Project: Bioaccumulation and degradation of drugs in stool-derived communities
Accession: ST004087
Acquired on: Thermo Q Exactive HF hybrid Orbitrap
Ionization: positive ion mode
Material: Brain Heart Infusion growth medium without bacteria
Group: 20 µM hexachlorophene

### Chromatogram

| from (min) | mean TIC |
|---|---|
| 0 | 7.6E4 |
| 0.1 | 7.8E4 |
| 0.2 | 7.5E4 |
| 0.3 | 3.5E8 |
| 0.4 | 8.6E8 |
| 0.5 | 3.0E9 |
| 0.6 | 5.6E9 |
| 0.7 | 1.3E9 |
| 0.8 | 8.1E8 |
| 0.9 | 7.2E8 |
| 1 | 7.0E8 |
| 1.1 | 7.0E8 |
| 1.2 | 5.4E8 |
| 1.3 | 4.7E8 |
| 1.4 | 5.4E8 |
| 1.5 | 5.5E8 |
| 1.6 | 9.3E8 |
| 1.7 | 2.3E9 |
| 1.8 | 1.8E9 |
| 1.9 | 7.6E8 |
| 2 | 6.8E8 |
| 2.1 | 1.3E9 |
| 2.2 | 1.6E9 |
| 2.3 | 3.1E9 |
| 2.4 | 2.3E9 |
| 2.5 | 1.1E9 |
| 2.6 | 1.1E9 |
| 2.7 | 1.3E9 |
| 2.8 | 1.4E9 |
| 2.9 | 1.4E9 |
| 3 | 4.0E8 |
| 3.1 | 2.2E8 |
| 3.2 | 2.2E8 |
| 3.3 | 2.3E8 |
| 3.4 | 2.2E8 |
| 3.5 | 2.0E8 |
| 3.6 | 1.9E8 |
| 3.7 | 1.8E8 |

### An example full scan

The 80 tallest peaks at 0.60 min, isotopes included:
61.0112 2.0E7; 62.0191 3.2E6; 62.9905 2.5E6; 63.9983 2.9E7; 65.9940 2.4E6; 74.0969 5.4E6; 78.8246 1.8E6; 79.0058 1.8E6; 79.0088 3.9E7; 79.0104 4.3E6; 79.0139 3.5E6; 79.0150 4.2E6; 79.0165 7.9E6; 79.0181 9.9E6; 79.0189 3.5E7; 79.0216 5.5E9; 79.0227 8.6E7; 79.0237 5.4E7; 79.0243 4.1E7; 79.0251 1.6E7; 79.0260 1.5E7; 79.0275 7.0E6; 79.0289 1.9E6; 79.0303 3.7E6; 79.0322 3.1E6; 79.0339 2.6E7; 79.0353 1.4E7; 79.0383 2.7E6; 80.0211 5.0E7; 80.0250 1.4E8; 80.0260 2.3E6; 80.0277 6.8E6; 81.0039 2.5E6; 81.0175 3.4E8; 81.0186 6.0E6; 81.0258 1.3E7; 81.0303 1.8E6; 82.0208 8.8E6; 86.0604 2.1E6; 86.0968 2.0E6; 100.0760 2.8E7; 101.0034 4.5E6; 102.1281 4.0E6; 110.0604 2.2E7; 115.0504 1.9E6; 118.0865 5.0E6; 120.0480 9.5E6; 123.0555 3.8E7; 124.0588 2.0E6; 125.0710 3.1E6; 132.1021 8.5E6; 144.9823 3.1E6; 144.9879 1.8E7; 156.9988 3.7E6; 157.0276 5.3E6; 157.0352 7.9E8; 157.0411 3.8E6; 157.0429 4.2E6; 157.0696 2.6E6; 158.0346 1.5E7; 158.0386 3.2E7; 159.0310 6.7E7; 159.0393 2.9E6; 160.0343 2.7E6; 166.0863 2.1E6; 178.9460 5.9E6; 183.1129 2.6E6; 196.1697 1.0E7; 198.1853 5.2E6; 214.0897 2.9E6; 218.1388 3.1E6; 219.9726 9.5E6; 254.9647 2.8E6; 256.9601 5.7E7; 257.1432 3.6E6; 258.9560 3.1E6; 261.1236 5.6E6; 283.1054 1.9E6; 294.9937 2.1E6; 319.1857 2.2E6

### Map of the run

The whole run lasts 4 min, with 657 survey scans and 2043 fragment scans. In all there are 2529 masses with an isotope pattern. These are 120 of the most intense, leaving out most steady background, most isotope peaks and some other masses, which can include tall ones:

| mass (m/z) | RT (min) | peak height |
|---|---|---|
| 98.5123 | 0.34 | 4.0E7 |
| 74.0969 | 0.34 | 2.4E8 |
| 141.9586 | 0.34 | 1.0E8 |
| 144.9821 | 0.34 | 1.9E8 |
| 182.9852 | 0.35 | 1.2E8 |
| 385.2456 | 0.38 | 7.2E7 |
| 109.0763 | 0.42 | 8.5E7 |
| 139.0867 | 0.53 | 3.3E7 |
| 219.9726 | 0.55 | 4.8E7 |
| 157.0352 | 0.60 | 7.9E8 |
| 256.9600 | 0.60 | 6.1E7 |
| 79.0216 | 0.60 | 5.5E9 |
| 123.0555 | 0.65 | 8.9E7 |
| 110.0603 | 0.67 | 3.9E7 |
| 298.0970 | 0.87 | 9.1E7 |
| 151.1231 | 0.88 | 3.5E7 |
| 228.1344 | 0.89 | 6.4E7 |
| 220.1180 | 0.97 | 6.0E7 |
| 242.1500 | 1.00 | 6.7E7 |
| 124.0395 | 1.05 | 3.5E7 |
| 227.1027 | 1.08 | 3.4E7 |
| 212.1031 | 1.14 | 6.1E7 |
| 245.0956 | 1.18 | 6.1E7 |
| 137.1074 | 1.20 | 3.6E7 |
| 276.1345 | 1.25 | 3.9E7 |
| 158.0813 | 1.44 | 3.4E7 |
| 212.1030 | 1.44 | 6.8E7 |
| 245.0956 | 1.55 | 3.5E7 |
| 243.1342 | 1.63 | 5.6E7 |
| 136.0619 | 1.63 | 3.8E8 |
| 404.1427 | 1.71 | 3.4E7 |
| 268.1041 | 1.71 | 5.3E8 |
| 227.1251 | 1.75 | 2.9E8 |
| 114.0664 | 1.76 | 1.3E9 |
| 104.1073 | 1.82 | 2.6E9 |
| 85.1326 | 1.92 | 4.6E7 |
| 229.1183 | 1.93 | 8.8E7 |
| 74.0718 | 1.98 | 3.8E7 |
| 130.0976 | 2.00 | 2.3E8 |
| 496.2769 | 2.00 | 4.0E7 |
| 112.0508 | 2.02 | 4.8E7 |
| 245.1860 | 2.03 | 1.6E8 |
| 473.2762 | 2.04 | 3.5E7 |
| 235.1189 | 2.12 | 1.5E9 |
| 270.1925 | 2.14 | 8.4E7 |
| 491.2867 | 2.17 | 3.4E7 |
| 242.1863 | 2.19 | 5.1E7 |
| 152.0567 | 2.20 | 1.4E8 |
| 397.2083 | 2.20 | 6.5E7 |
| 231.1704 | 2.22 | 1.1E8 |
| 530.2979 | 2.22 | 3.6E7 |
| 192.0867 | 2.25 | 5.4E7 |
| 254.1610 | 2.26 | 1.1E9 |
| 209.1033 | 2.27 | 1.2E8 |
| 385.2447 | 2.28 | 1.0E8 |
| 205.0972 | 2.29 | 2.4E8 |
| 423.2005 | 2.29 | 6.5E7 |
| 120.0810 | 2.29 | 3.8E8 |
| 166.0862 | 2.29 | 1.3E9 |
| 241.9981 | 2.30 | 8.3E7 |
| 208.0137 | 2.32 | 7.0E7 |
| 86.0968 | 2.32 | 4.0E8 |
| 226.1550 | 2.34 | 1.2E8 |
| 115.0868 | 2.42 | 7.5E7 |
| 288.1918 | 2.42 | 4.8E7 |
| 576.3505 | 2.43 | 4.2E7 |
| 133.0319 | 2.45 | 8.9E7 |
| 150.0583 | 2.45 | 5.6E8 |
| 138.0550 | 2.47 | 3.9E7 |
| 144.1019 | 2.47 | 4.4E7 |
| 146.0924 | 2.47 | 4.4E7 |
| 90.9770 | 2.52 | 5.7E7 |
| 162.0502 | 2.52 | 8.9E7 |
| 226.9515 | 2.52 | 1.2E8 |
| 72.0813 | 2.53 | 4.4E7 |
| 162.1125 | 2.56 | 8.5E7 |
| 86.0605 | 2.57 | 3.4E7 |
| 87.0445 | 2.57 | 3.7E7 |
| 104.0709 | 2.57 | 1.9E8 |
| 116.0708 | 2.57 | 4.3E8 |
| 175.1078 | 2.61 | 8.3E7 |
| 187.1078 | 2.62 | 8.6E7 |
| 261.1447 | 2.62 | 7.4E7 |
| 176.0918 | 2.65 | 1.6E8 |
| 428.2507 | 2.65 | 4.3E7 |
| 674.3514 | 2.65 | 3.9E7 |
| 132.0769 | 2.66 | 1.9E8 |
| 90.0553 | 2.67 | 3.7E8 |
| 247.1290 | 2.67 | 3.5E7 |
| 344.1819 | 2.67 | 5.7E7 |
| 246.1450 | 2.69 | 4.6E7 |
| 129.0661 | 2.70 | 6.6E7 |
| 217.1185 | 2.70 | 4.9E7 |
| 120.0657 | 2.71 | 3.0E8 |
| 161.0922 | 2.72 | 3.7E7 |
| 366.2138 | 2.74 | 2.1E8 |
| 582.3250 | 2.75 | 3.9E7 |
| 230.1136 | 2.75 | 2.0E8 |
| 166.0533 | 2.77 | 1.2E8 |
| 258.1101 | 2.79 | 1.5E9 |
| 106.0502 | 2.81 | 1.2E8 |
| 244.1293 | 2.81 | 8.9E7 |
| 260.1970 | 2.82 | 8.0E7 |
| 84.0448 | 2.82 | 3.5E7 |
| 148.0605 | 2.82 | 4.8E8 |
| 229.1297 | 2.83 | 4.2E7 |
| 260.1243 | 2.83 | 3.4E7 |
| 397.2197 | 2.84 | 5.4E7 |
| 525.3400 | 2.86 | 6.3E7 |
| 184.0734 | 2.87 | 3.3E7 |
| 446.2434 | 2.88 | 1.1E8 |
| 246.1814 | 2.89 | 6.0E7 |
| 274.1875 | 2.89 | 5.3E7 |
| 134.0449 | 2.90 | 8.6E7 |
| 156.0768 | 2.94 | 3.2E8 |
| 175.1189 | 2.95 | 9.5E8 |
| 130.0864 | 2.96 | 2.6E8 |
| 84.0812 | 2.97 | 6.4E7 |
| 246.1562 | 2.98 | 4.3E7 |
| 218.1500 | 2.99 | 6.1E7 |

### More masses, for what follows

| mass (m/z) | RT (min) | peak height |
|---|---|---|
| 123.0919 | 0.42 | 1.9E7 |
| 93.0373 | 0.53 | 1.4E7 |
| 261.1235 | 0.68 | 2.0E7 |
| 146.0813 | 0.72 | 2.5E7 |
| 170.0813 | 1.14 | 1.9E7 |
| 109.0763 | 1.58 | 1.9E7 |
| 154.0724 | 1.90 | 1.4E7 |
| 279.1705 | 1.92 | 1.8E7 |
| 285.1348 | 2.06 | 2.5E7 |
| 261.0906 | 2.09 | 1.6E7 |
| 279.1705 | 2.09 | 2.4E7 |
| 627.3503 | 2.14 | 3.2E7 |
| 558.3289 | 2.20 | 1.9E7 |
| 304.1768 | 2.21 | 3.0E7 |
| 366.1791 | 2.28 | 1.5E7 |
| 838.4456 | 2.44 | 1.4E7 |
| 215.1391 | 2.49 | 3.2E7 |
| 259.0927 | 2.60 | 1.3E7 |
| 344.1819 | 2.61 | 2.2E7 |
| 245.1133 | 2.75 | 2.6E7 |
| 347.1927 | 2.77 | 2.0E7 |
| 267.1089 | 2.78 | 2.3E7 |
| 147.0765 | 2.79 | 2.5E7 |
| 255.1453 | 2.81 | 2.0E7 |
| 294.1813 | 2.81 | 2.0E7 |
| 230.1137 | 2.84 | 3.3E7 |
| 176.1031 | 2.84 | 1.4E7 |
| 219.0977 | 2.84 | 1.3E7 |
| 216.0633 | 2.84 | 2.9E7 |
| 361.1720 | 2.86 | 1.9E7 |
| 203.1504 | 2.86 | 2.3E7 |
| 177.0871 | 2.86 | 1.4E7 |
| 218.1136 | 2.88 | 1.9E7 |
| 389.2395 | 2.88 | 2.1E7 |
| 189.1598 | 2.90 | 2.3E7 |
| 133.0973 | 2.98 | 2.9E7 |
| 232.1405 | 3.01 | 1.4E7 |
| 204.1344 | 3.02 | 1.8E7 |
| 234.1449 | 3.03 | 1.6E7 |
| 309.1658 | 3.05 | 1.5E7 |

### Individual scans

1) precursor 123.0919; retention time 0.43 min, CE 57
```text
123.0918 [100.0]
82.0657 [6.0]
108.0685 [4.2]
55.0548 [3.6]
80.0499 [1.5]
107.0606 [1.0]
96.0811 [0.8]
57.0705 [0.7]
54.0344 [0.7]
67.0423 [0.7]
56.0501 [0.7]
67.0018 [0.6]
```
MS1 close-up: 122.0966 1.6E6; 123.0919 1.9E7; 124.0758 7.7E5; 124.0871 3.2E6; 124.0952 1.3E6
Tentative: 2,3,5-Trimethylpyrazine (C7H10N2, [M+H]+), Cc1cnc(C)c(C)n1, or a close isomer. Compound class: Organoheterocyclic compounds > Diazines.
Fragment ions: 123.0918 C7H11N2+ precursor | 108.0685 C6H8N2+• | 96.0811 C6H10N+ loss of HCN | 82.0657 C5H8N+ loss of C2H3N | 80.0499 C5H6N+ loss of C2H5N | 56.0501 C3H6N+ loss of C4H5N | 55.0548 C4H7+ loss of C3H4N2 | 54.0344 C3H4N+ loss of C4H7N

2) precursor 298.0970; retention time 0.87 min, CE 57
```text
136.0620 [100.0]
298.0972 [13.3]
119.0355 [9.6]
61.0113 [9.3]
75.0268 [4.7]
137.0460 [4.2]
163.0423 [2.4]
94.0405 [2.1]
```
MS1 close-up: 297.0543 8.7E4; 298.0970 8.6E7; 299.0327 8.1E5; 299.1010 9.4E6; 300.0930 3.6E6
[M+H]+ of 5'-methylthioadenosine (C11H15N5O3S); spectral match. CSCC1OC(n2cnc3c(N)ncnc32)C(O)C1O.
Fragment ions: 298.0972 C11H16N5O3S+ precursor | 137.0460 C5H5N4O+ | 136.0620 C5H6N5+ protonated adenine | 119.0355 C5H3N4+ | 94.0405 C4H4N3+ | 75.0268 C3H7S+ | 61.0113 C2H5S+

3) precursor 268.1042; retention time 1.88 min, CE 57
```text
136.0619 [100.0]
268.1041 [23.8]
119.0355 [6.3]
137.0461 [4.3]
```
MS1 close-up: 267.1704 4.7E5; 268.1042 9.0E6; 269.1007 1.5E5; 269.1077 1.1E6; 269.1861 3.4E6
Neutral formula C10H13N5O4 ([M+H]+); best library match Adenosine, SMILES Nc1ncnc2c1ncn2C1OC(CO)C(O)C1O.
Fragment ions: 268.1041 C10H14N5O4+ precursor | 137.0461 C5H5N4O+ | 136.0619 C5H6N5+ protonated adenine | 119.0355 C5H3N4+

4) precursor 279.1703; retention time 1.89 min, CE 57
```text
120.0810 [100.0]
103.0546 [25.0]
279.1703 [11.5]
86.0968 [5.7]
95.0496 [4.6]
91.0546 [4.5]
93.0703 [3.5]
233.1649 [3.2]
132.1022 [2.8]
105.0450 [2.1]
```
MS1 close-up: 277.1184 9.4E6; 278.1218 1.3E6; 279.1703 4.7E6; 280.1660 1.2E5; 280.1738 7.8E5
[M+H]+ of C15H22N2O3; a weak lead is 2-[[(2S)-2-amino-3-phenylpropanoyl]amino]hexanoic acid, CCCCC(NC(=O)C(N)Cc1ccccc1)C(=O)O or something close to it. Confidence 0.52. Likely class: Carboxylic acids and derivatives.
Fragment ions: 279.1703 C15H23N2O3+ precursor | 120.0810 C8H10N+ | 103.0546 C8H7+ | 95.0496 C6H7O+ | 91.0546 C7H7+ | 86.0968 C5H12N+

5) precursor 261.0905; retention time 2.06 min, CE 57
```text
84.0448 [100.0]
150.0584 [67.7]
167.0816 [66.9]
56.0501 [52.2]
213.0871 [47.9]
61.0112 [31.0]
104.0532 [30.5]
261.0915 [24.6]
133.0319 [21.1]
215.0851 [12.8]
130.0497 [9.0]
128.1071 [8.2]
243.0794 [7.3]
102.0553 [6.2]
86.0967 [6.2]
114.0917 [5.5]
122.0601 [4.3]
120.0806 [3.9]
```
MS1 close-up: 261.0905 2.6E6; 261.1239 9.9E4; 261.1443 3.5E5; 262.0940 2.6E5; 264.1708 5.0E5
Tentative: PyroGlu-Met (C10H16N2O4S, [M+H]+), CSCCC(NC(=O)C1CCC(=O)N1)C(=O)O, or a close isomer. Compound class: Organic acids and derivatives > Carboxylic acids and derivatives.
Fragment ions: 261.0915 C10H17N2O4S+ precursor | 215.0851 C9H15N2O2S+ loss of CH2O2 | 213.0871 C9H13N2O4+ loss of CH4S | 167.0816 C8H11N2O2+ loss of C2H6O2S | 150.0584 C5H12NO2S+ | 133.0319 C5H9O2S+ | 130.0497 C5H8NO3+ | 122.0601 C7H8NO+ | 120.0806 C8H10N+ | 104.0532 C4H10NS+ | 102.0553 C4H8NO2+ | 86.0967 C5H12N+ | 84.0448 C4H6NO+

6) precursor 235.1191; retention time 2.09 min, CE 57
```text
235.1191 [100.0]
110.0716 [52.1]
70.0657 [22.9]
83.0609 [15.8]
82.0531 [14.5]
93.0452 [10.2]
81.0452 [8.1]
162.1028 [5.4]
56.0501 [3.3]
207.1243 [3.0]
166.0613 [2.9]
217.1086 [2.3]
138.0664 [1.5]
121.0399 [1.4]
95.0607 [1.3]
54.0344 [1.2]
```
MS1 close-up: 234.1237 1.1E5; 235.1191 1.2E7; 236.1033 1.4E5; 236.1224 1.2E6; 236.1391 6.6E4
Neutral formula C11H14N4O2 ([M+H]+); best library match Cyclo(his-pro), SMILES O=C1NC(Cc2cnc[nH]2)C(=O)N2CCCC12. Belongs to Organic acids and derivatives / Carboxylic acids and derivatives.
Fragment ions: 235.1191 C11H15N4O2+ precursor | 217.1086 C11H13N4O+ loss of H2O | 207.1243 C10H15N4O+ loss of CO | 166.0613 C7H8N3O2+ loss of C4H7N | 162.1028 C9H12N3+ loss of C2H3NO2 | 138.0664 C6H8N3O+ loss of C5H7NO | 121.0399 C6H5N2O+ | 110.0716 C5H8N3+ histidine immonium | 95.0607 C5H7N2+ | 93.0452 C5H5N2+ | 83.0609 C4H7N2+ (piece *Cc1cnc[nH]1) | 81.0452 C4H5N2+ (piece *Cc1cnc[nH]1) | 70.0657 C4H8N+ pyrrolinium (proline/pyrrolidine immonium) | 56.0501 C3H6N+ | 54.0344 C3H4N+

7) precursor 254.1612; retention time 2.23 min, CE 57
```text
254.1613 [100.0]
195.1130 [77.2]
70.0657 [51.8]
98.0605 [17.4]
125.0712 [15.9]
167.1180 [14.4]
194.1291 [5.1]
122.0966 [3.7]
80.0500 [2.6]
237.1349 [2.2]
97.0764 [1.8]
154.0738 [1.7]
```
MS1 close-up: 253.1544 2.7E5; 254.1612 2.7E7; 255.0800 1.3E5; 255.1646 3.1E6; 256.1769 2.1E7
[M+H]+ of C11H19N5O2; a weak lead is Verpacamide A, NC(N)=NCCCC1NC(=O)C2CCCN2C1=O or something close to it. Confidence 0.65. Likely class: Carboxylic acids and derivatives.
Fragment ions: 254.1613 C11H20N5O2+ precursor | 195.1130 C10H15N2O2+ loss of CH5N3 | 194.1291 C10H16N3O+ loss of CH4N2O | 167.1180 C9H15N2O+ loss of C2H5N3O | 125.0712 C6H9N2O+ | 122.0966 C8H12N+ | 98.0605 C5H8NO+ | 70.0657 C4H8N+

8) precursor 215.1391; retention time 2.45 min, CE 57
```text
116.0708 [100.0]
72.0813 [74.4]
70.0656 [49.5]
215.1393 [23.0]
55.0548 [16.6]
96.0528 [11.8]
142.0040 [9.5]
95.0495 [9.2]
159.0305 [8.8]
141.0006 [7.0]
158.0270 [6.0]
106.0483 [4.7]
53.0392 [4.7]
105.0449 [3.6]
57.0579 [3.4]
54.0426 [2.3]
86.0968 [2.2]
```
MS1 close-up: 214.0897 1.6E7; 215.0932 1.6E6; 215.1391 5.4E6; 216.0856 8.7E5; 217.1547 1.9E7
Formula C10H18N2O3, ion [M+H]+. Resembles Valylproline (CC(C)C(N)C(=O)N1CCCC1C(=O)O) but not peak for peak; possibly an isomer.
Fragment ions: 215.1393 C10H19N2O3+ precursor | 116.0708 C5H10NO2+ loss of C5H9NO | 86.0968 C5H12N+ | 72.0813 C4H10N+ | 70.0656 C4H8N+ | 55.0548 C4H7+

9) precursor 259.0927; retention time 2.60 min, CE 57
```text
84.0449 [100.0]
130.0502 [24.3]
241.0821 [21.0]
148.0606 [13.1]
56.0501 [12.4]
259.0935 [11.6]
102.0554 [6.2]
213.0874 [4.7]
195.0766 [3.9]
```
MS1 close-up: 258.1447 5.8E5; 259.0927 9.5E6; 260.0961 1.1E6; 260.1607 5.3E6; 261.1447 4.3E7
[M+H-H2O]+ of C10H16N2O7; a weak lead is Glu-glu, NC(CCC(=O)O)C(=O)NC(CCC(=O)O)C(=O)O or something close to it. Confidence 0.54. Likely class: Carboxylic acids and derivatives.
Fragment ions: 259.0935 C10H15N2O6+ precursor | 241.0821 C10H13N2O5+ loss of H2O | 213.0874 C9H13N2O4+ loss of CH2O2 | 148.0606 C5H10NO4+ | 130.0502 C5H8NO3+ | 102.0554 C4H8NO2+ | 84.0449 C4H6NO+ | 56.0501 C3H6N+

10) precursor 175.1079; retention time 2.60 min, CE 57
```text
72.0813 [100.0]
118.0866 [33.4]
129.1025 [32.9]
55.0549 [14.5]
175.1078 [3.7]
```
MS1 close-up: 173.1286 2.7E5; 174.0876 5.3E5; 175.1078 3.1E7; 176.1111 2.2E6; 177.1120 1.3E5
Neutral formula C7H14N2O3 ([M+H]+); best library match Gly-Val, SMILES CC(C)C(N=C(O)CN)C(=O)O. Regioisomers cannot be ruled out by MS2.
Fragment ions: 175.1078 C7H15N2O3+ precursor | 129.1025 C6H13N2O+ loss of CH2O2 | 118.0866 C5H12NO2+ loss of C2H3NO | 72.0813 C4H10N+ valine immonium | 55.0549 C4H7+

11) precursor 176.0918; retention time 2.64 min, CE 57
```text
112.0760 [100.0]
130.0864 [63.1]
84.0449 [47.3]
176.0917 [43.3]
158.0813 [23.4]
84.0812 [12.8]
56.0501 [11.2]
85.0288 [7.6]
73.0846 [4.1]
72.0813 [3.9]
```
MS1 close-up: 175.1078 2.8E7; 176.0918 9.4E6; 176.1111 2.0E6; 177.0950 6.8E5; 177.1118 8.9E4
Level 2: C7H13NO4 | [M+H]+ | CCNC(CCC(=O)O)C(=O)O.
Fragment ions: 176.0917 C7H14NO4+ precursor | 158.0813 C7H12NO3+ loss of H2O | 130.0864 C6H12NO2+ loss of CH2O2 | 112.0760 C6H10NO+ loss of CH2O2 + H2O | 85.0288 C4H5O2+ loss of C3H9NO2 | 84.0812 C5H10N+ loss of C2H4O4 | 84.0449 C4H6NO+ loss of C3H8O3

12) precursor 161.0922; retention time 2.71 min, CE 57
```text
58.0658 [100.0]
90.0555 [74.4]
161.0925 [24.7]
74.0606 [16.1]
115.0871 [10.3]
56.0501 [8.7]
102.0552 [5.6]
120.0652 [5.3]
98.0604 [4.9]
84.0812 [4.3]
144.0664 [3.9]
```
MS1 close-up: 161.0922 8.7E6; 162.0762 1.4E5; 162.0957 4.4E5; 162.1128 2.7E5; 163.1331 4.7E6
Likely alanyl-L-alanine, CC(N)C(=O)NC(C)C(=O)O or a close isomer (C6H12N2O3, [M+H]+). Confidence 0.71.
Fragment ions: 161.0925 C6H13N2O3+ precursor | 120.0652 C4H10NO3+ loss of C2H3N | 115.0871 C5H11N2O+ loss of CH2O2 | 102.0552 C4H8NO2+ loss of C2H5NO | 98.0604 C5H8NO+ loss of CH5NO2 | 90.0555 C3H8NO2+ loss of C3H5NO | 84.0812 C5H10N+ loss of CH3NO3 | 74.0606 C3H8NO+ loss of C3H5NO2 | 58.0658 C3H8N+ | 56.0501 C3H6N+

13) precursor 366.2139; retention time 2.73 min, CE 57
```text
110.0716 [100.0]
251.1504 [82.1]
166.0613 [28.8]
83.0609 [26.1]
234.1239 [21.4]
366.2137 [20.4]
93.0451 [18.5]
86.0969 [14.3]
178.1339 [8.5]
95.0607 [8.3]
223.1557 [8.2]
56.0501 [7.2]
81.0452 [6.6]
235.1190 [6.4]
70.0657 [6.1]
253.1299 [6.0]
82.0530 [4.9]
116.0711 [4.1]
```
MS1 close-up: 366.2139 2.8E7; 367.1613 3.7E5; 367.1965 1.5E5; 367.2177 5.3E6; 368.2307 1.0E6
[M+H]+ of C17H27N5O4; a weak lead is CC(C)CC(N)C(=O)NC(Cc1cnc[nH]1)C(=O)N1CCCC1C(=O)O or something close to it. Confidence 0.52.
Fragment ions: 366.2137 C17H28N5O4+ precursor | 253.1299 C11H17N4O3+ | 251.1504 C12H19N4O2+ | 235.1190 C11H15N4O2+ | 234.1239 C12H16N3O2+ | 223.1557 C11H19N4O+ | 178.1339 C10H16N3+ | 166.0613 C7H8N3O2+ | 116.0711 C5H10NO2+ | 110.0716 C5H8N3+ | 95.0607 C5H7N2+ | 93.0451 C5H5N2+ | 86.0969 C5H12N+ | 83.0609 C4H7N2+ | 81.0452 C4H5N2+ | 70.0657 C4H8N+ | 56.0501 C3H6N+
Chance of each structure for C17H27N5O4 [M+H]+: CC(C)CC(N)C(=O)NC(Cc1cnc[nH]1)C(=O)N1CCCC1C(=O)O, p=0.39 | CCC(C)C(N)C(=O)NC(Cc1cnc[nH]1)C(=O)N1CCCC1C(=O)O, p=0.17 | none of these, p=0.44

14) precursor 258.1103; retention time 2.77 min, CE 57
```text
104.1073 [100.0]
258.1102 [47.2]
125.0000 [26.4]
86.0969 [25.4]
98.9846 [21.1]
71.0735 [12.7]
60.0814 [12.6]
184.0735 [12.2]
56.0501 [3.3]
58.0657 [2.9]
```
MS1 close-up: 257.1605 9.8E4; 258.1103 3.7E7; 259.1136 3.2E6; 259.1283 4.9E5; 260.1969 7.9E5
Putatively Glycero-3-phosphocholine (C8H20NO6P, [M+H]+): C[N+](C)(C)CCOP(=O)([O-])OCC(O)CO.
Fragment ions: 258.1102 C8H21NO6P+ precursor | 184.0735 C5H15NO4P+ loss of C3H6O2 | 125.0000 C2H6O4P+ | 104.1073 C5H14NO+ | 98.9846 H4O4P+ | 86.0969 C5H12N+ | 60.0814 C3H10N+ | 58.0657 C3H8N+ | 56.0501 C3H6N+

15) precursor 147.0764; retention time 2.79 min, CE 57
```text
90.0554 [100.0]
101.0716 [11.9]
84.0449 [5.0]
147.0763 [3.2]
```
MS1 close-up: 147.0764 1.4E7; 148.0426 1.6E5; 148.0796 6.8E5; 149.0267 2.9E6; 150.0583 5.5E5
[M+H]+ of C5H10N2O3; a weak lead is Glycyl-Alanine, CC(NC(=O)CN)C(=O)O or something close to it. Confidence 0.65. Likely class: Carboxylic acids and derivatives.
Fragment ions: 147.0763 C5H11N2O3+ precursor | 101.0716 C4H9N2O+ loss of CH2O2 | 90.0554 C3H8NO2+ loss of C2H3NO | 84.0449 C4H6NO+ loss of CH5NO2

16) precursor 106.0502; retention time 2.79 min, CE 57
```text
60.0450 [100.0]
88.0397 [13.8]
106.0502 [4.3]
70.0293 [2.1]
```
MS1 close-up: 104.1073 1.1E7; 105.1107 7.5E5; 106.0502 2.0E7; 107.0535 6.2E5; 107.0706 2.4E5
[M+H]+ of C3H7NO3: SERINE, NC(CO)C(=O)O. Confidence 0.92. Likely class: Carboxylic acids and derivatives.
Fragment ions: 106.0502 C3H8NO3+ precursor | 88.0397 C3H6NO2+ loss of H2O | 60.0450 C2H6NO+ loss of CH2O2
Chance of each structure for C3H7NO3 [M+H]+: SERINE, NC(CO)C(=O)O, p=0.92 | none of these, p=0.08

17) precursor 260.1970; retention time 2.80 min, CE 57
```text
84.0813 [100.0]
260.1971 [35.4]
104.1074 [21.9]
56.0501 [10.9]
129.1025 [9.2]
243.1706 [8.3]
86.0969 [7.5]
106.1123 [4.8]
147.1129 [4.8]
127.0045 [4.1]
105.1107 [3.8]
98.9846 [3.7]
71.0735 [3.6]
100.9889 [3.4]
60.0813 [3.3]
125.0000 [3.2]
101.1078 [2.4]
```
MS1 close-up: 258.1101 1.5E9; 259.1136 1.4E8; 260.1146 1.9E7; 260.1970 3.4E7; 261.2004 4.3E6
Tentative: H-Lys-Leu-OH (C12H25N3O3, [M+H]+), C(C)(C)CC(NC(=O)C(N)CCCCN)C(=O)O, or a close isomer.
Fragment ions: 260.1971 C12H26N3O3+ precursor | 243.1706 C12H23N2O3+ loss of NH3 | 147.1129 C6H15N2O2+ | 129.1025 C6H13N2O+ | 101.1078 C5H13N2+ | 86.0969 C5H12N+ | 84.0813 C5H10N+ | 56.0501 C3H6N+

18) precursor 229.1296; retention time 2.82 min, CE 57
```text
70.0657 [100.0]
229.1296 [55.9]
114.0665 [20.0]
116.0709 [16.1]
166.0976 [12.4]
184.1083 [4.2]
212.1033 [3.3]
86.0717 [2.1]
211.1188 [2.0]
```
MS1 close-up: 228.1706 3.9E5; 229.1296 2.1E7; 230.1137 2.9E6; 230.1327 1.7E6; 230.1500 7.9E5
Tentative: N(delta)-(5-Methyl-4-oxo-2-imidazolin-2-yl)ornithine (C9H16N4O3, [M+H]+), CC1N=C(NCCCC(N)C(=O)O)NC1=O, or a close isomer. The isomer Cc1[nH]c(NCCCC(N)C(=O)O)nc1O fits about as well.
Fragment ions: 229.1296 C9H17N4O3+ precursor | 212.1033 C9H14N3O3+ loss of NH3 | 211.1188 C9H15N4O2+ loss of H2O | 184.1083 C8H14N3O2+ loss of CH3NO | 166.0976 C8H12N3O+ loss of CH5NO2 | 116.0709 C5H10NO2+ | 114.0665 C4H8N3O+ | 86.0717 C3H8N3+ | 70.0657 C4H8N+

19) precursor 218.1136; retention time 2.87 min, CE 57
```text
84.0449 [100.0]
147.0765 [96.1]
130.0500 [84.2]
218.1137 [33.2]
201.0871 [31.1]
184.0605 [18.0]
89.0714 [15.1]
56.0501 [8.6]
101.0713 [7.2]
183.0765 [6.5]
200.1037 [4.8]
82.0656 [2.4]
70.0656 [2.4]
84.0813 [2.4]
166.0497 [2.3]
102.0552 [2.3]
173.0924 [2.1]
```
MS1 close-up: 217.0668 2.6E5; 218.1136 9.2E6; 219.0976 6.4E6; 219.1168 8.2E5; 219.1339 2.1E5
[M+H]+ of C8H15N3O4; a weak lead is Alanyl-l-glutamine, CC(N)C(=O)NC(CCC(N)=O)C(=O)O or something close to it. Confidence 0.66. Likely class: Carboxylic acids and derivatives.
Fragment ions: 218.1137 C8H16N3O4+ precursor | 201.0871 C8H13N2O4+ loss of NH3 | 200.1037 C8H14N3O3+ loss of H2O | 183.0765 C8H11N2O3+ loss of H2O + NH3 | 147.0765 C5H11N2O3+ loss of C3H5NO | 130.0500 C5H8NO3+ loss of C3H8N2O | 101.0713 C4H9N2O+ | 89.0714 C3H9N2O+ | 84.0449 C4H6NO+ | 56.0501 C3H6N+

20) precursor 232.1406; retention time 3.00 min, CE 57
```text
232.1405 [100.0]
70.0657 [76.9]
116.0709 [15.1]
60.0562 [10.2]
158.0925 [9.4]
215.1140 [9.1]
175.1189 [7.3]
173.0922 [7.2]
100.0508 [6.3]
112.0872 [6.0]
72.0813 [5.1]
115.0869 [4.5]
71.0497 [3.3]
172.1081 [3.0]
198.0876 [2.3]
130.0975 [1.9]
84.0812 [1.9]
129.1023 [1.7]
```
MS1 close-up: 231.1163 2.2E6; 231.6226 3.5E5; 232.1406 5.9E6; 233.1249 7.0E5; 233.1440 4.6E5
[M+H]+ of C8H17N5O3; a weak lead is Gly-Arg, N=C(N)NCCCC(NC(=O)CN)C(=O)O or something close to it. Confidence 0.66. Likely class: Carboxylic acids and derivatives.
Fragment ions: 232.1405 C8H18N5O3+ precursor | 215.1140 C8H15N4O3+ loss of NH3 | 175.1189 C6H15N4O2+ loss of C2H3NO | 173.0922 C7H13N2O3+ loss of CH5N3 | 158.0925 C6H12N3O2+ loss of C2H6N2O | 116.0709 C5H10NO2+ | 115.0869 C5H11N2O+ | 112.0872 C5H10N3+ | 100.0508 C3H6N3O+ | 72.0813 C4H10N+ | 71.0497 C4H7O+ | 70.0657 C4H8N+

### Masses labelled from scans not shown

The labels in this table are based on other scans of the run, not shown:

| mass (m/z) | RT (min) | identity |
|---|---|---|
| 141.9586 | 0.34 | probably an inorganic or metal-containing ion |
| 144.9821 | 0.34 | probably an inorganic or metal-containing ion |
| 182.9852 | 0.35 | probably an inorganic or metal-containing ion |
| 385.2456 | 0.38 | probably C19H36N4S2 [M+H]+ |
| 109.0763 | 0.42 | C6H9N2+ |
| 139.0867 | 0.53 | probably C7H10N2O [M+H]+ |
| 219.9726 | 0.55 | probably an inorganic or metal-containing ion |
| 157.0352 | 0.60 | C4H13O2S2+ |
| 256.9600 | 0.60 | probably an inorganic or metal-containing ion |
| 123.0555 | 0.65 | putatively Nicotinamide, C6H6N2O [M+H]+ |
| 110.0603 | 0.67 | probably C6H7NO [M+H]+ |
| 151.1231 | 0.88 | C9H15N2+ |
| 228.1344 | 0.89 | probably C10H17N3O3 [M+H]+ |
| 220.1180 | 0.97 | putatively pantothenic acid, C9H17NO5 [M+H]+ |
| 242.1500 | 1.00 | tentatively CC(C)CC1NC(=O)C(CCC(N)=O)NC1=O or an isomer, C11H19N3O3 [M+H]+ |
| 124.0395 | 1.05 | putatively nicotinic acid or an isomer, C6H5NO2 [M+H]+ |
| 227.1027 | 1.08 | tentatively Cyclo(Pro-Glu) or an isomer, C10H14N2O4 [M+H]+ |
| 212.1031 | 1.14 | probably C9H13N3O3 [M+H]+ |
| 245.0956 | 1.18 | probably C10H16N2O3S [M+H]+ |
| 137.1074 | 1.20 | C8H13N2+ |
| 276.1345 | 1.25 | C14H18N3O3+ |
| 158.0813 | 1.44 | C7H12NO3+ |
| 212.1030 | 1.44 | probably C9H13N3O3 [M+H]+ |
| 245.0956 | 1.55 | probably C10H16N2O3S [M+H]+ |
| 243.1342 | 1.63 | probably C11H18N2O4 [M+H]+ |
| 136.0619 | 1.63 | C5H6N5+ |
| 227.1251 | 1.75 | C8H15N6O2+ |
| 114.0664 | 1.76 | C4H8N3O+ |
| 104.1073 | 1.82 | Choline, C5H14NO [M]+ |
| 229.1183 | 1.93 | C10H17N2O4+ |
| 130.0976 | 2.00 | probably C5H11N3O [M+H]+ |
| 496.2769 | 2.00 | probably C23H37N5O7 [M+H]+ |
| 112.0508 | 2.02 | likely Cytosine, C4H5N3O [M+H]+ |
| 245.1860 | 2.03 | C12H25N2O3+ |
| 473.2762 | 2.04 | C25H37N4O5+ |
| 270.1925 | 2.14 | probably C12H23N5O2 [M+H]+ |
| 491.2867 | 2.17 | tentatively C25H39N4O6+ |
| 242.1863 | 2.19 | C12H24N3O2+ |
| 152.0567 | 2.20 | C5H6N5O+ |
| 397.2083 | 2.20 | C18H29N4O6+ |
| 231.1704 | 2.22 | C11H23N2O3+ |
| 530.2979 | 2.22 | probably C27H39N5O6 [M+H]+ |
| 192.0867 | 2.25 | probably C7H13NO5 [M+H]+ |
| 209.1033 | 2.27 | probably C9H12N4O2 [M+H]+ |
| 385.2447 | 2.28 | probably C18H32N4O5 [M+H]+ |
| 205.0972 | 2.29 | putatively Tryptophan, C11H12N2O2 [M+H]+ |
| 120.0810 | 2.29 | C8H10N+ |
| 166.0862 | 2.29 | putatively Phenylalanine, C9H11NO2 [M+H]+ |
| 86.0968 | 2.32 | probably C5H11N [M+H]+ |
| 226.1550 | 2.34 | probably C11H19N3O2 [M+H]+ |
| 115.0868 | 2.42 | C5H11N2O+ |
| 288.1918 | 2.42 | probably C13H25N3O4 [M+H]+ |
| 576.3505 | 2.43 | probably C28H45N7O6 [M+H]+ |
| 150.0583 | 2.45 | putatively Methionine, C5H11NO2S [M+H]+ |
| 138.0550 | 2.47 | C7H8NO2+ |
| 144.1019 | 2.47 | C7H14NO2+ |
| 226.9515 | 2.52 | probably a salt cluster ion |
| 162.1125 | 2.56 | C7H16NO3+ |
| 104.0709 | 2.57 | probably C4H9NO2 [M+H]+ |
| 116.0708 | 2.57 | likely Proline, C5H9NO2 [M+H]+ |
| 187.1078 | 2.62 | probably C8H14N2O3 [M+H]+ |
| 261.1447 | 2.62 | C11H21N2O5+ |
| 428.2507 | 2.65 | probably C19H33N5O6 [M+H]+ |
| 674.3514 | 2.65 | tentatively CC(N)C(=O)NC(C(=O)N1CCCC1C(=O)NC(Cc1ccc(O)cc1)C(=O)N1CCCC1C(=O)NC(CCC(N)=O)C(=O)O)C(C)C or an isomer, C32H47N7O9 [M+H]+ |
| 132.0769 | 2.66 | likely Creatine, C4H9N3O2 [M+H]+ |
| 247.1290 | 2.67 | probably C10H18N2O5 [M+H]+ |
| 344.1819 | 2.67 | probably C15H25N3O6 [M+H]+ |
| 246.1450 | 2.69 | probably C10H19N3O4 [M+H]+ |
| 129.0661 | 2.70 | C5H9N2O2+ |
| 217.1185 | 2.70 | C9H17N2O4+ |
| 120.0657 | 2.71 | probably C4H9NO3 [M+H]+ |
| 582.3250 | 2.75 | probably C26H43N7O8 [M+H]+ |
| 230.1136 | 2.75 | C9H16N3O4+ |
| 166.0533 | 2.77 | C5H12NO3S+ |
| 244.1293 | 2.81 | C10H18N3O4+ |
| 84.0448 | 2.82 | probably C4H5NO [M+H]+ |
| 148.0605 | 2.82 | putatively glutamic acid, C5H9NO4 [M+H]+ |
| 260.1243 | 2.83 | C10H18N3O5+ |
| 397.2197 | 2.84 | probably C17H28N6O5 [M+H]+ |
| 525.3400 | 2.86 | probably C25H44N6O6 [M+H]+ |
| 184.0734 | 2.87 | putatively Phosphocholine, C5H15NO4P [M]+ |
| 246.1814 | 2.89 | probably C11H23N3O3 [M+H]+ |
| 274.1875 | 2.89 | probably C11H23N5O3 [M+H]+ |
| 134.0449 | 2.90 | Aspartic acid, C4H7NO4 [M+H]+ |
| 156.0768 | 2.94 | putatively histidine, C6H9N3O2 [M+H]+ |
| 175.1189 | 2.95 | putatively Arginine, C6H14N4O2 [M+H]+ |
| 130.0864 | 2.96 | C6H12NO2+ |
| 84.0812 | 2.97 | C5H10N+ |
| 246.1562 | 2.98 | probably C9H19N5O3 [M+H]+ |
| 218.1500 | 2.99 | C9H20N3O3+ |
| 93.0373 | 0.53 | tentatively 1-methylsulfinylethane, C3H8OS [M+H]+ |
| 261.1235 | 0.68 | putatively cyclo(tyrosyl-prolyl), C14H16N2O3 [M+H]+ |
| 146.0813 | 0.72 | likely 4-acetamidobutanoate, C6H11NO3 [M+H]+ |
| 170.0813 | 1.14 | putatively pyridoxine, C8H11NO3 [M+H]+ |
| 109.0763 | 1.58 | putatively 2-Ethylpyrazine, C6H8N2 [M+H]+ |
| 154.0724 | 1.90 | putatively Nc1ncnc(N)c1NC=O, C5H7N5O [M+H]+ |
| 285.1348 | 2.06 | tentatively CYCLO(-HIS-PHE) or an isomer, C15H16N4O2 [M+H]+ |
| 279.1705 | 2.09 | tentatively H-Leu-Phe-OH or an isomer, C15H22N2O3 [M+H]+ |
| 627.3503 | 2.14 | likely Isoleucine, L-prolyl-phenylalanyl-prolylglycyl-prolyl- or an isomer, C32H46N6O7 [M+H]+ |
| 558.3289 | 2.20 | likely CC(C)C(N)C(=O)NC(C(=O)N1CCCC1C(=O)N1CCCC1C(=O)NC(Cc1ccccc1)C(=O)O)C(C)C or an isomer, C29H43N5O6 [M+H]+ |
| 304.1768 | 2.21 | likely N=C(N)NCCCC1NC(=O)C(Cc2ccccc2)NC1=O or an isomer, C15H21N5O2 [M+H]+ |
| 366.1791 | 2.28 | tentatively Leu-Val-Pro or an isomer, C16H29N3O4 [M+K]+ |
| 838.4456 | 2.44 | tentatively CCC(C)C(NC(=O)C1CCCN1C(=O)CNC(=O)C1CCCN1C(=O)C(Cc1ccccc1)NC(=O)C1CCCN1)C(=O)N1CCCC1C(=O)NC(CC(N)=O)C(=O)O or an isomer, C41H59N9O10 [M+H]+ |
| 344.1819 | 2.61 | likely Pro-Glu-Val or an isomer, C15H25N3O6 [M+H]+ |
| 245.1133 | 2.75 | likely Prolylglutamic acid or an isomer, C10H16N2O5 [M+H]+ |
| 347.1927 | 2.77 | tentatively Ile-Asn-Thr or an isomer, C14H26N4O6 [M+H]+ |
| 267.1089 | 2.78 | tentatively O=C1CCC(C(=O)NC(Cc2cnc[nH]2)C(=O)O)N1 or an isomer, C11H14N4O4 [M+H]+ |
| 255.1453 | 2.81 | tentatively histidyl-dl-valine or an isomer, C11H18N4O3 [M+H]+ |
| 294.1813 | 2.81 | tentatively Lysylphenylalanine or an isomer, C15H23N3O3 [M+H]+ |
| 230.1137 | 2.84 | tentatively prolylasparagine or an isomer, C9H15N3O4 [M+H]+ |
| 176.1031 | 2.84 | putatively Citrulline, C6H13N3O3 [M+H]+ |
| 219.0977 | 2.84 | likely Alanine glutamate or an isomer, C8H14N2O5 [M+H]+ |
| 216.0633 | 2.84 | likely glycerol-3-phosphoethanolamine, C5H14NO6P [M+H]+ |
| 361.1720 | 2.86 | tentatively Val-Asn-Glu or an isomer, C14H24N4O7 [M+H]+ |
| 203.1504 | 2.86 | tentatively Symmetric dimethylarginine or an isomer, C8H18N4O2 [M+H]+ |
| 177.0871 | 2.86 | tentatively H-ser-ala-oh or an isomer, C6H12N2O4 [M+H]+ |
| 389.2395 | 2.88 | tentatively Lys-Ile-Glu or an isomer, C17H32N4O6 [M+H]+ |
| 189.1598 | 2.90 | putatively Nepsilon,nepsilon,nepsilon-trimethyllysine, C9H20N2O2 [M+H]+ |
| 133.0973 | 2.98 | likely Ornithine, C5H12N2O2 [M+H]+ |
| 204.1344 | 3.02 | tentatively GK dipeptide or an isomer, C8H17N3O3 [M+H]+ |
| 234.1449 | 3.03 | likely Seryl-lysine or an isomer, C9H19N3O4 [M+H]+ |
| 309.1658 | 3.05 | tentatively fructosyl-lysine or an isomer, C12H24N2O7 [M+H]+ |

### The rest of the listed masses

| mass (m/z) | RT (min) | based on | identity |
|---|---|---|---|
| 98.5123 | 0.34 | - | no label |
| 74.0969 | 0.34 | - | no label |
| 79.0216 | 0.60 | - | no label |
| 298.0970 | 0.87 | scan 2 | putatively 5'-methylthioadenosine, C11H15N5O3S [M+H]+ |
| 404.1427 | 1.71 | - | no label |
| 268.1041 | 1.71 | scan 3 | putatively Adenosine, C10H13N5O4 [M+H]+ |
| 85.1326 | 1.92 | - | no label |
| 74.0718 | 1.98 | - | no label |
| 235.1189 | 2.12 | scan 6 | putatively Cyclo(his-pro), C11H14N4O2 [M+H]+ |
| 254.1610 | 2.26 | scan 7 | tentatively Verpacamide A or an isomer, C11H19N5O2 [M+H]+ |
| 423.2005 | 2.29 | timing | probably [M+K]+ of the molecule that gives 385.2447 (C18H32N4O5) |
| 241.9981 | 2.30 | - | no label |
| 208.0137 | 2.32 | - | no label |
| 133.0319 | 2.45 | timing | probably [M+H-NH3]+ of the molecule that gives 150.0583 (putatively Methionine) |
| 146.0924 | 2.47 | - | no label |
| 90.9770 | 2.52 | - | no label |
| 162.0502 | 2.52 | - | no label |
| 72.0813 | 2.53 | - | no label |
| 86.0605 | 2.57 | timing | probably [M+H-H2O]+ of the molecule that gives 104.0709 (C4H9NO2) |
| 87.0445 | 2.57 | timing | probably [M+H-NH3]+ of the molecule that gives 104.0709 (C4H9NO2) |
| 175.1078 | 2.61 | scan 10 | putatively Gly-Val, C7H14N2O3 [M+H]+ |
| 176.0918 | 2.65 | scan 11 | putatively CCNC(CCC(=O)O)C(=O)O, C7H13NO4 [M+H]+ |
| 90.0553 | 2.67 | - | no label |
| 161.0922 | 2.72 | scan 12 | likely alanyl-L-alanine or an isomer, C6H12N2O3 [M+H]+ |
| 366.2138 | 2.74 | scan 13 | tentatively CC(C)CC(N)C(=O)NC(Cc1cnc[nH]1)C(=O)N1CCCC1C(=O)O or an isomer, C17H27N5O4 [M+H]+ |
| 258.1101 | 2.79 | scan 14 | putatively Glycero-3-phosphocholine, C8H20NO6P [M+H]+ |
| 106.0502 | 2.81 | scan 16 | SERINE, C3H7NO3 [M+H]+ |
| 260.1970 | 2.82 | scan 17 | tentatively H-Lys-Leu-OH or an isomer, C12H25N3O3 [M+H]+ |
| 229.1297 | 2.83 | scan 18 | tentatively N(delta)-(5-Methyl-4-oxo-2-imidazolin-2-yl)ornithine or an isomer, C9H16N4O3 [M+H]+ |
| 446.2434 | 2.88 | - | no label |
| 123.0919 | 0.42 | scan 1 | tentatively 2,3,5-Trimethylpyrazine or an isomer, C7H10N2 [M+H]+ |
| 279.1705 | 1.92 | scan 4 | tentatively 2-[[(2S)-2-amino-3-phenylpropanoyl]amino]hexanoic acid or an isomer, C15H22N2O3 [M+H]+ |
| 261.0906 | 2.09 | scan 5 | tentatively PyroGlu-Met or an isomer, C10H16N2O4S [M+H]+ |
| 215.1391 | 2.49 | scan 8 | tentatively Valylproline or an isomer, C10H18N2O3 [M+H]+ |
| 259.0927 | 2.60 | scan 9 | tentatively Glu-glu or an isomer, C10H16N2O7 [M+H-H2O]+ |
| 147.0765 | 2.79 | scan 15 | tentatively Glycyl-Alanine or an isomer, C5H10N2O3 [M+H]+ |
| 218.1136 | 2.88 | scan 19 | tentatively Alanyl-l-glutamine or an isomer, C8H15N3O4 [M+H]+ |
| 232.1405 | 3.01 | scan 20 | tentatively Gly-Arg or an isomer, C8H17N5O3 [M+H]+ |

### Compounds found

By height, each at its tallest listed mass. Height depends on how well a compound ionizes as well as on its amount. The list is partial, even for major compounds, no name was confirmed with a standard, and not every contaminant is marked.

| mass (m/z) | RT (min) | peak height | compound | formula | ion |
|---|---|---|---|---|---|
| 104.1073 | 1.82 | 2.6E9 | Choline | C5H14NO | [M]+ |
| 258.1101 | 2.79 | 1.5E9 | putatively Glycero-3-phosphocholine | C8H20NO6P | [M+H]+ |
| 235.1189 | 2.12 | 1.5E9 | putatively Cyclo(his-pro) | C11H14N4O2 | [M+H]+ |
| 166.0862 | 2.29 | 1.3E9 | putatively Phenylalanine | C9H11NO2 | [M+H]+ |
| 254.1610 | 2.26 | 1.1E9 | tentatively Verpacamide A or an isomer | C11H19N5O2 | [M+H]+ |
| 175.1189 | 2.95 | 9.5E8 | putatively Arginine | C6H14N4O2 | [M+H]+ |
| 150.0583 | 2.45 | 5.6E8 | putatively Methionine | C5H11NO2S | [M+H]+ |
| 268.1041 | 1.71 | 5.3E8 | putatively Adenosine | C10H13N5O4 | [M+H]+ |
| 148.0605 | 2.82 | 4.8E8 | putatively glutamic acid | C5H9NO4 | [M+H]+ |
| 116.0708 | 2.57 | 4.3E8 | likely Proline | C5H9NO2 | [M+H]+ |
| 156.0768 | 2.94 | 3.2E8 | putatively histidine | C6H9N3O2 | [M+H]+ |
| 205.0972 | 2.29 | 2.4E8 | putatively Tryptophan | C11H12N2O2 | [M+H]+ |
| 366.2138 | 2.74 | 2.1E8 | tentatively CC(C)CC(N)C(=O)NC(Cc1cnc[nH]1)C(=O)N1CCCC1C(=O)O or an isomer | C17H27N5O4 | [M+H]+ |
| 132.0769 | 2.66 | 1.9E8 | likely Creatine | C4H9N3O2 | [M+H]+ |
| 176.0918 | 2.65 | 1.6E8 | putatively CCNC(CCC(=O)O)C(=O)O | C7H13NO4 | [M+H]+ |
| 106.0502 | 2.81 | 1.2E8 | SERINE | C3H7NO3 | [M+H]+ |
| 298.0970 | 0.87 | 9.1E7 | putatively 5'-methylthioadenosine | C11H15N5O3S | [M+H]+ |
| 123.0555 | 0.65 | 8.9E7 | putatively Nicotinamide | C6H6N2O | [M+H]+ |
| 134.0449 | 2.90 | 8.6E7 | Aspartic acid | C4H7NO4 | [M+H]+ |
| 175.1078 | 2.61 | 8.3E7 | putatively Gly-Val | C7H14N2O3 | [M+H]+ |
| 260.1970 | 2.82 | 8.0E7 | tentatively H-Lys-Leu-OH or an isomer | C12H25N3O3 | [M+H]+ |
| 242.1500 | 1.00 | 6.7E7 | tentatively CC(C)CC1NC(=O)C(CCC(N)=O)NC1=O or an isomer | C11H19N3O3 | [M+H]+ |
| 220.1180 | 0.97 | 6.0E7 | putatively pantothenic acid | C9H17NO5 | [M+H]+ |
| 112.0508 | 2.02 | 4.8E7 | likely Cytosine | C4H5N3O | [M+H]+ |
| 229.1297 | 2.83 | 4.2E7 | tentatively N(delta)-(5-Methyl-4-oxo-2-imidazolin-2-yl)ornithine or an isomer | C9H16N4O3 | [M+H]+ |
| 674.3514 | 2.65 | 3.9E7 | tentatively CC(N)C(=O)NC(C(=O)N1CCCC1C(=O)NC(Cc1ccc(O)cc1)C(=O)N1CCCC1C(=O)NC(CCC(N)=O)C(=O)O)C(C)C or an isomer | C32H47N7O9 | [M+H]+ |
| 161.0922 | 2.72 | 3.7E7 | likely alanyl-L-alanine or an isomer | C6H12N2O3 | [M+H]+ |
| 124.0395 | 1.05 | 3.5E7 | putatively nicotinic acid or an isomer | C6H5NO2 | [M+H]+ |
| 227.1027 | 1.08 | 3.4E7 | tentatively Cyclo(Pro-Glu) or an isomer | C10H14N2O4 | [M+H]+ |
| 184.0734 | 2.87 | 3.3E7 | putatively Phosphocholine | C5H15NO4P | [M]+ |
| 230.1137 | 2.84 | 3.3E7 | tentatively prolylasparagine or an isomer | C9H15N3O4 | [M+H]+ |
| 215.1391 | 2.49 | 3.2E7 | tentatively Valylproline or an isomer | C10H18N2O3 | [M+H]+ |
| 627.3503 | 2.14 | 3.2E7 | likely Isoleucine, L-prolyl-phenylalanyl-prolylglycyl-prolyl- or an isomer | C32H46N6O7 | [M+H]+ |
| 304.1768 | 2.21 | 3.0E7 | likely N=C(N)NCCCC1NC(=O)C(Cc2ccccc2)NC1=O or an isomer | C15H21N5O2 | [M+H]+ |
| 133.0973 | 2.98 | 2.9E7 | likely Ornithine | C5H12N2O2 | [M+H]+ |
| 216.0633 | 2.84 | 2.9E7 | likely glycerol-3-phosphoethanolamine | C5H14NO6P | [M+H]+ |
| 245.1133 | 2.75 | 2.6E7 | likely Prolylglutamic acid or an isomer | C10H16N2O5 | [M+H]+ |
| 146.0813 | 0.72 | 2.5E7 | likely 4-acetamidobutanoate | C6H11NO3 | [M+H]+ |
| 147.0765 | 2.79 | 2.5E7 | tentatively Glycyl-Alanine or an isomer | C5H10N2O3 | [M+H]+ |
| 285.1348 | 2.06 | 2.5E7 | tentatively CYCLO(-HIS-PHE) or an isomer | C15H16N4O2 | [M+H]+ |
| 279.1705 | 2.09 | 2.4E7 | tentatively H-Leu-Phe-OH or an isomer | C15H22N2O3 | [M+H]+ |
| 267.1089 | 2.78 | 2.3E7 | tentatively O=C1CCC(C(=O)NC(Cc2cnc[nH]2)C(=O)O)N1 or an isomer | C11H14N4O4 | [M+H]+ |
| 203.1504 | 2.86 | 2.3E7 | tentatively Symmetric dimethylarginine or an isomer | C8H18N4O2 | [M+H]+ |
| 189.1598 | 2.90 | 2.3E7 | putatively Nepsilon,nepsilon,nepsilon-trimethyllysine | C9H20N2O2 | [M+H]+ |
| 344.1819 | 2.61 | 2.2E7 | likely Pro-Glu-Val or an isomer | C15H25N3O6 | [M+H]+ |
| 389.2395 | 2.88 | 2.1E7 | tentatively Lys-Ile-Glu or an isomer | C17H32N4O6 | [M+H]+ |
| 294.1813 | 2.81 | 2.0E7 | tentatively Lysylphenylalanine or an isomer | C15H23N3O3 | [M+H]+ |
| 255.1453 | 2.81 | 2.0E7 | tentatively histidyl-dl-valine or an isomer | C11H18N4O3 | [M+H]+ |
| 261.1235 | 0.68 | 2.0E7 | putatively cyclo(tyrosyl-prolyl) | C14H16N2O3 | [M+H]+ |
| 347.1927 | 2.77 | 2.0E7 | tentatively Ile-Asn-Thr or an isomer | C14H26N4O6 | [M+H]+ |
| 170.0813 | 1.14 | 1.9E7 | putatively pyridoxine | C8H11NO3 | [M+H]+ |
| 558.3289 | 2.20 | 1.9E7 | likely CC(C)C(N)C(=O)NC(C(=O)N1CCCC1C(=O)N1CCCC1C(=O)NC(Cc1ccccc1)C(=O)O)C(C)C or an isomer | C29H43N5O6 | [M+H]+ |
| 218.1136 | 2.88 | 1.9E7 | tentatively Alanyl-l-glutamine or an isomer | C8H15N3O4 | [M+H]+ |
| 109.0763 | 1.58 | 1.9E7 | putatively 2-Ethylpyrazine | C6H8N2 | [M+H]+ |
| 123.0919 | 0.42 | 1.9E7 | tentatively 2,3,5-Trimethylpyrazine or an isomer | C7H10N2 | [M+H]+ |
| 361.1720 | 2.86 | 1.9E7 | tentatively Val-Asn-Glu or an isomer | C14H24N4O7 | [M+H]+ |
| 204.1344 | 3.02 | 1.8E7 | tentatively GK dipeptide or an isomer | C8H17N3O3 | [M+H]+ |
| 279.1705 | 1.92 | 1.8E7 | tentatively 2-[[(2S)-2-amino-3-phenylpropanoyl]amino]hexanoic acid or an isomer | C15H22N2O3 | [M+H]+ |
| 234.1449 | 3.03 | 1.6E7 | likely Seryl-lysine or an isomer | C9H19N3O4 | [M+H]+ |
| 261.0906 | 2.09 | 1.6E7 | tentatively PyroGlu-Met or an isomer | C10H16N2O4S | [M+H]+ |
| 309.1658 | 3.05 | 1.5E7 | tentatively fructosyl-lysine or an isomer | C12H24N2O7 | [M+H]+ |
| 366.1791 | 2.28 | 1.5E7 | tentatively Leu-Val-Pro or an isomer | C16H29N3O4 | [M+K]+ |
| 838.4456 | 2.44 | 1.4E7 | tentatively CCC(C)C(NC(=O)C1CCCN1C(=O)CNC(=O)C1CCCN1C(=O)C(Cc1ccccc1)NC(=O)C1CCCN1)C(=O)N1CCCC1C(=O)NC(CC(N)=O)C(=O)O or an isomer | C41H59N9O10 | [M+H]+ |
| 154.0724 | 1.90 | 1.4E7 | putatively Nc1ncnc(N)c1NC=O | C5H7N5O | [M+H]+ |
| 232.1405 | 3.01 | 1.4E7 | tentatively Gly-Arg or an isomer | C8H17N5O3 | [M+H]+ |
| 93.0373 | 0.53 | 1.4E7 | tentatively 1-methylsulfinylethane | C3H8OS | [M+H]+ |
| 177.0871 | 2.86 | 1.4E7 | tentatively H-ser-ala-oh or an isomer | C6H12N2O4 | [M+H]+ |
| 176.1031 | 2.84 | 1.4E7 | putatively Citrulline | C6H13N3O3 | [M+H]+ |
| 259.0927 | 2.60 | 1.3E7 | tentatively Glu-glu or an isomer | C10H16N2O7 | [M+H-H2O]+ |
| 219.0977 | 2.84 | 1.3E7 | likely Alanine glutamate or an isomer | C8H14N2O5 | [M+H]+ |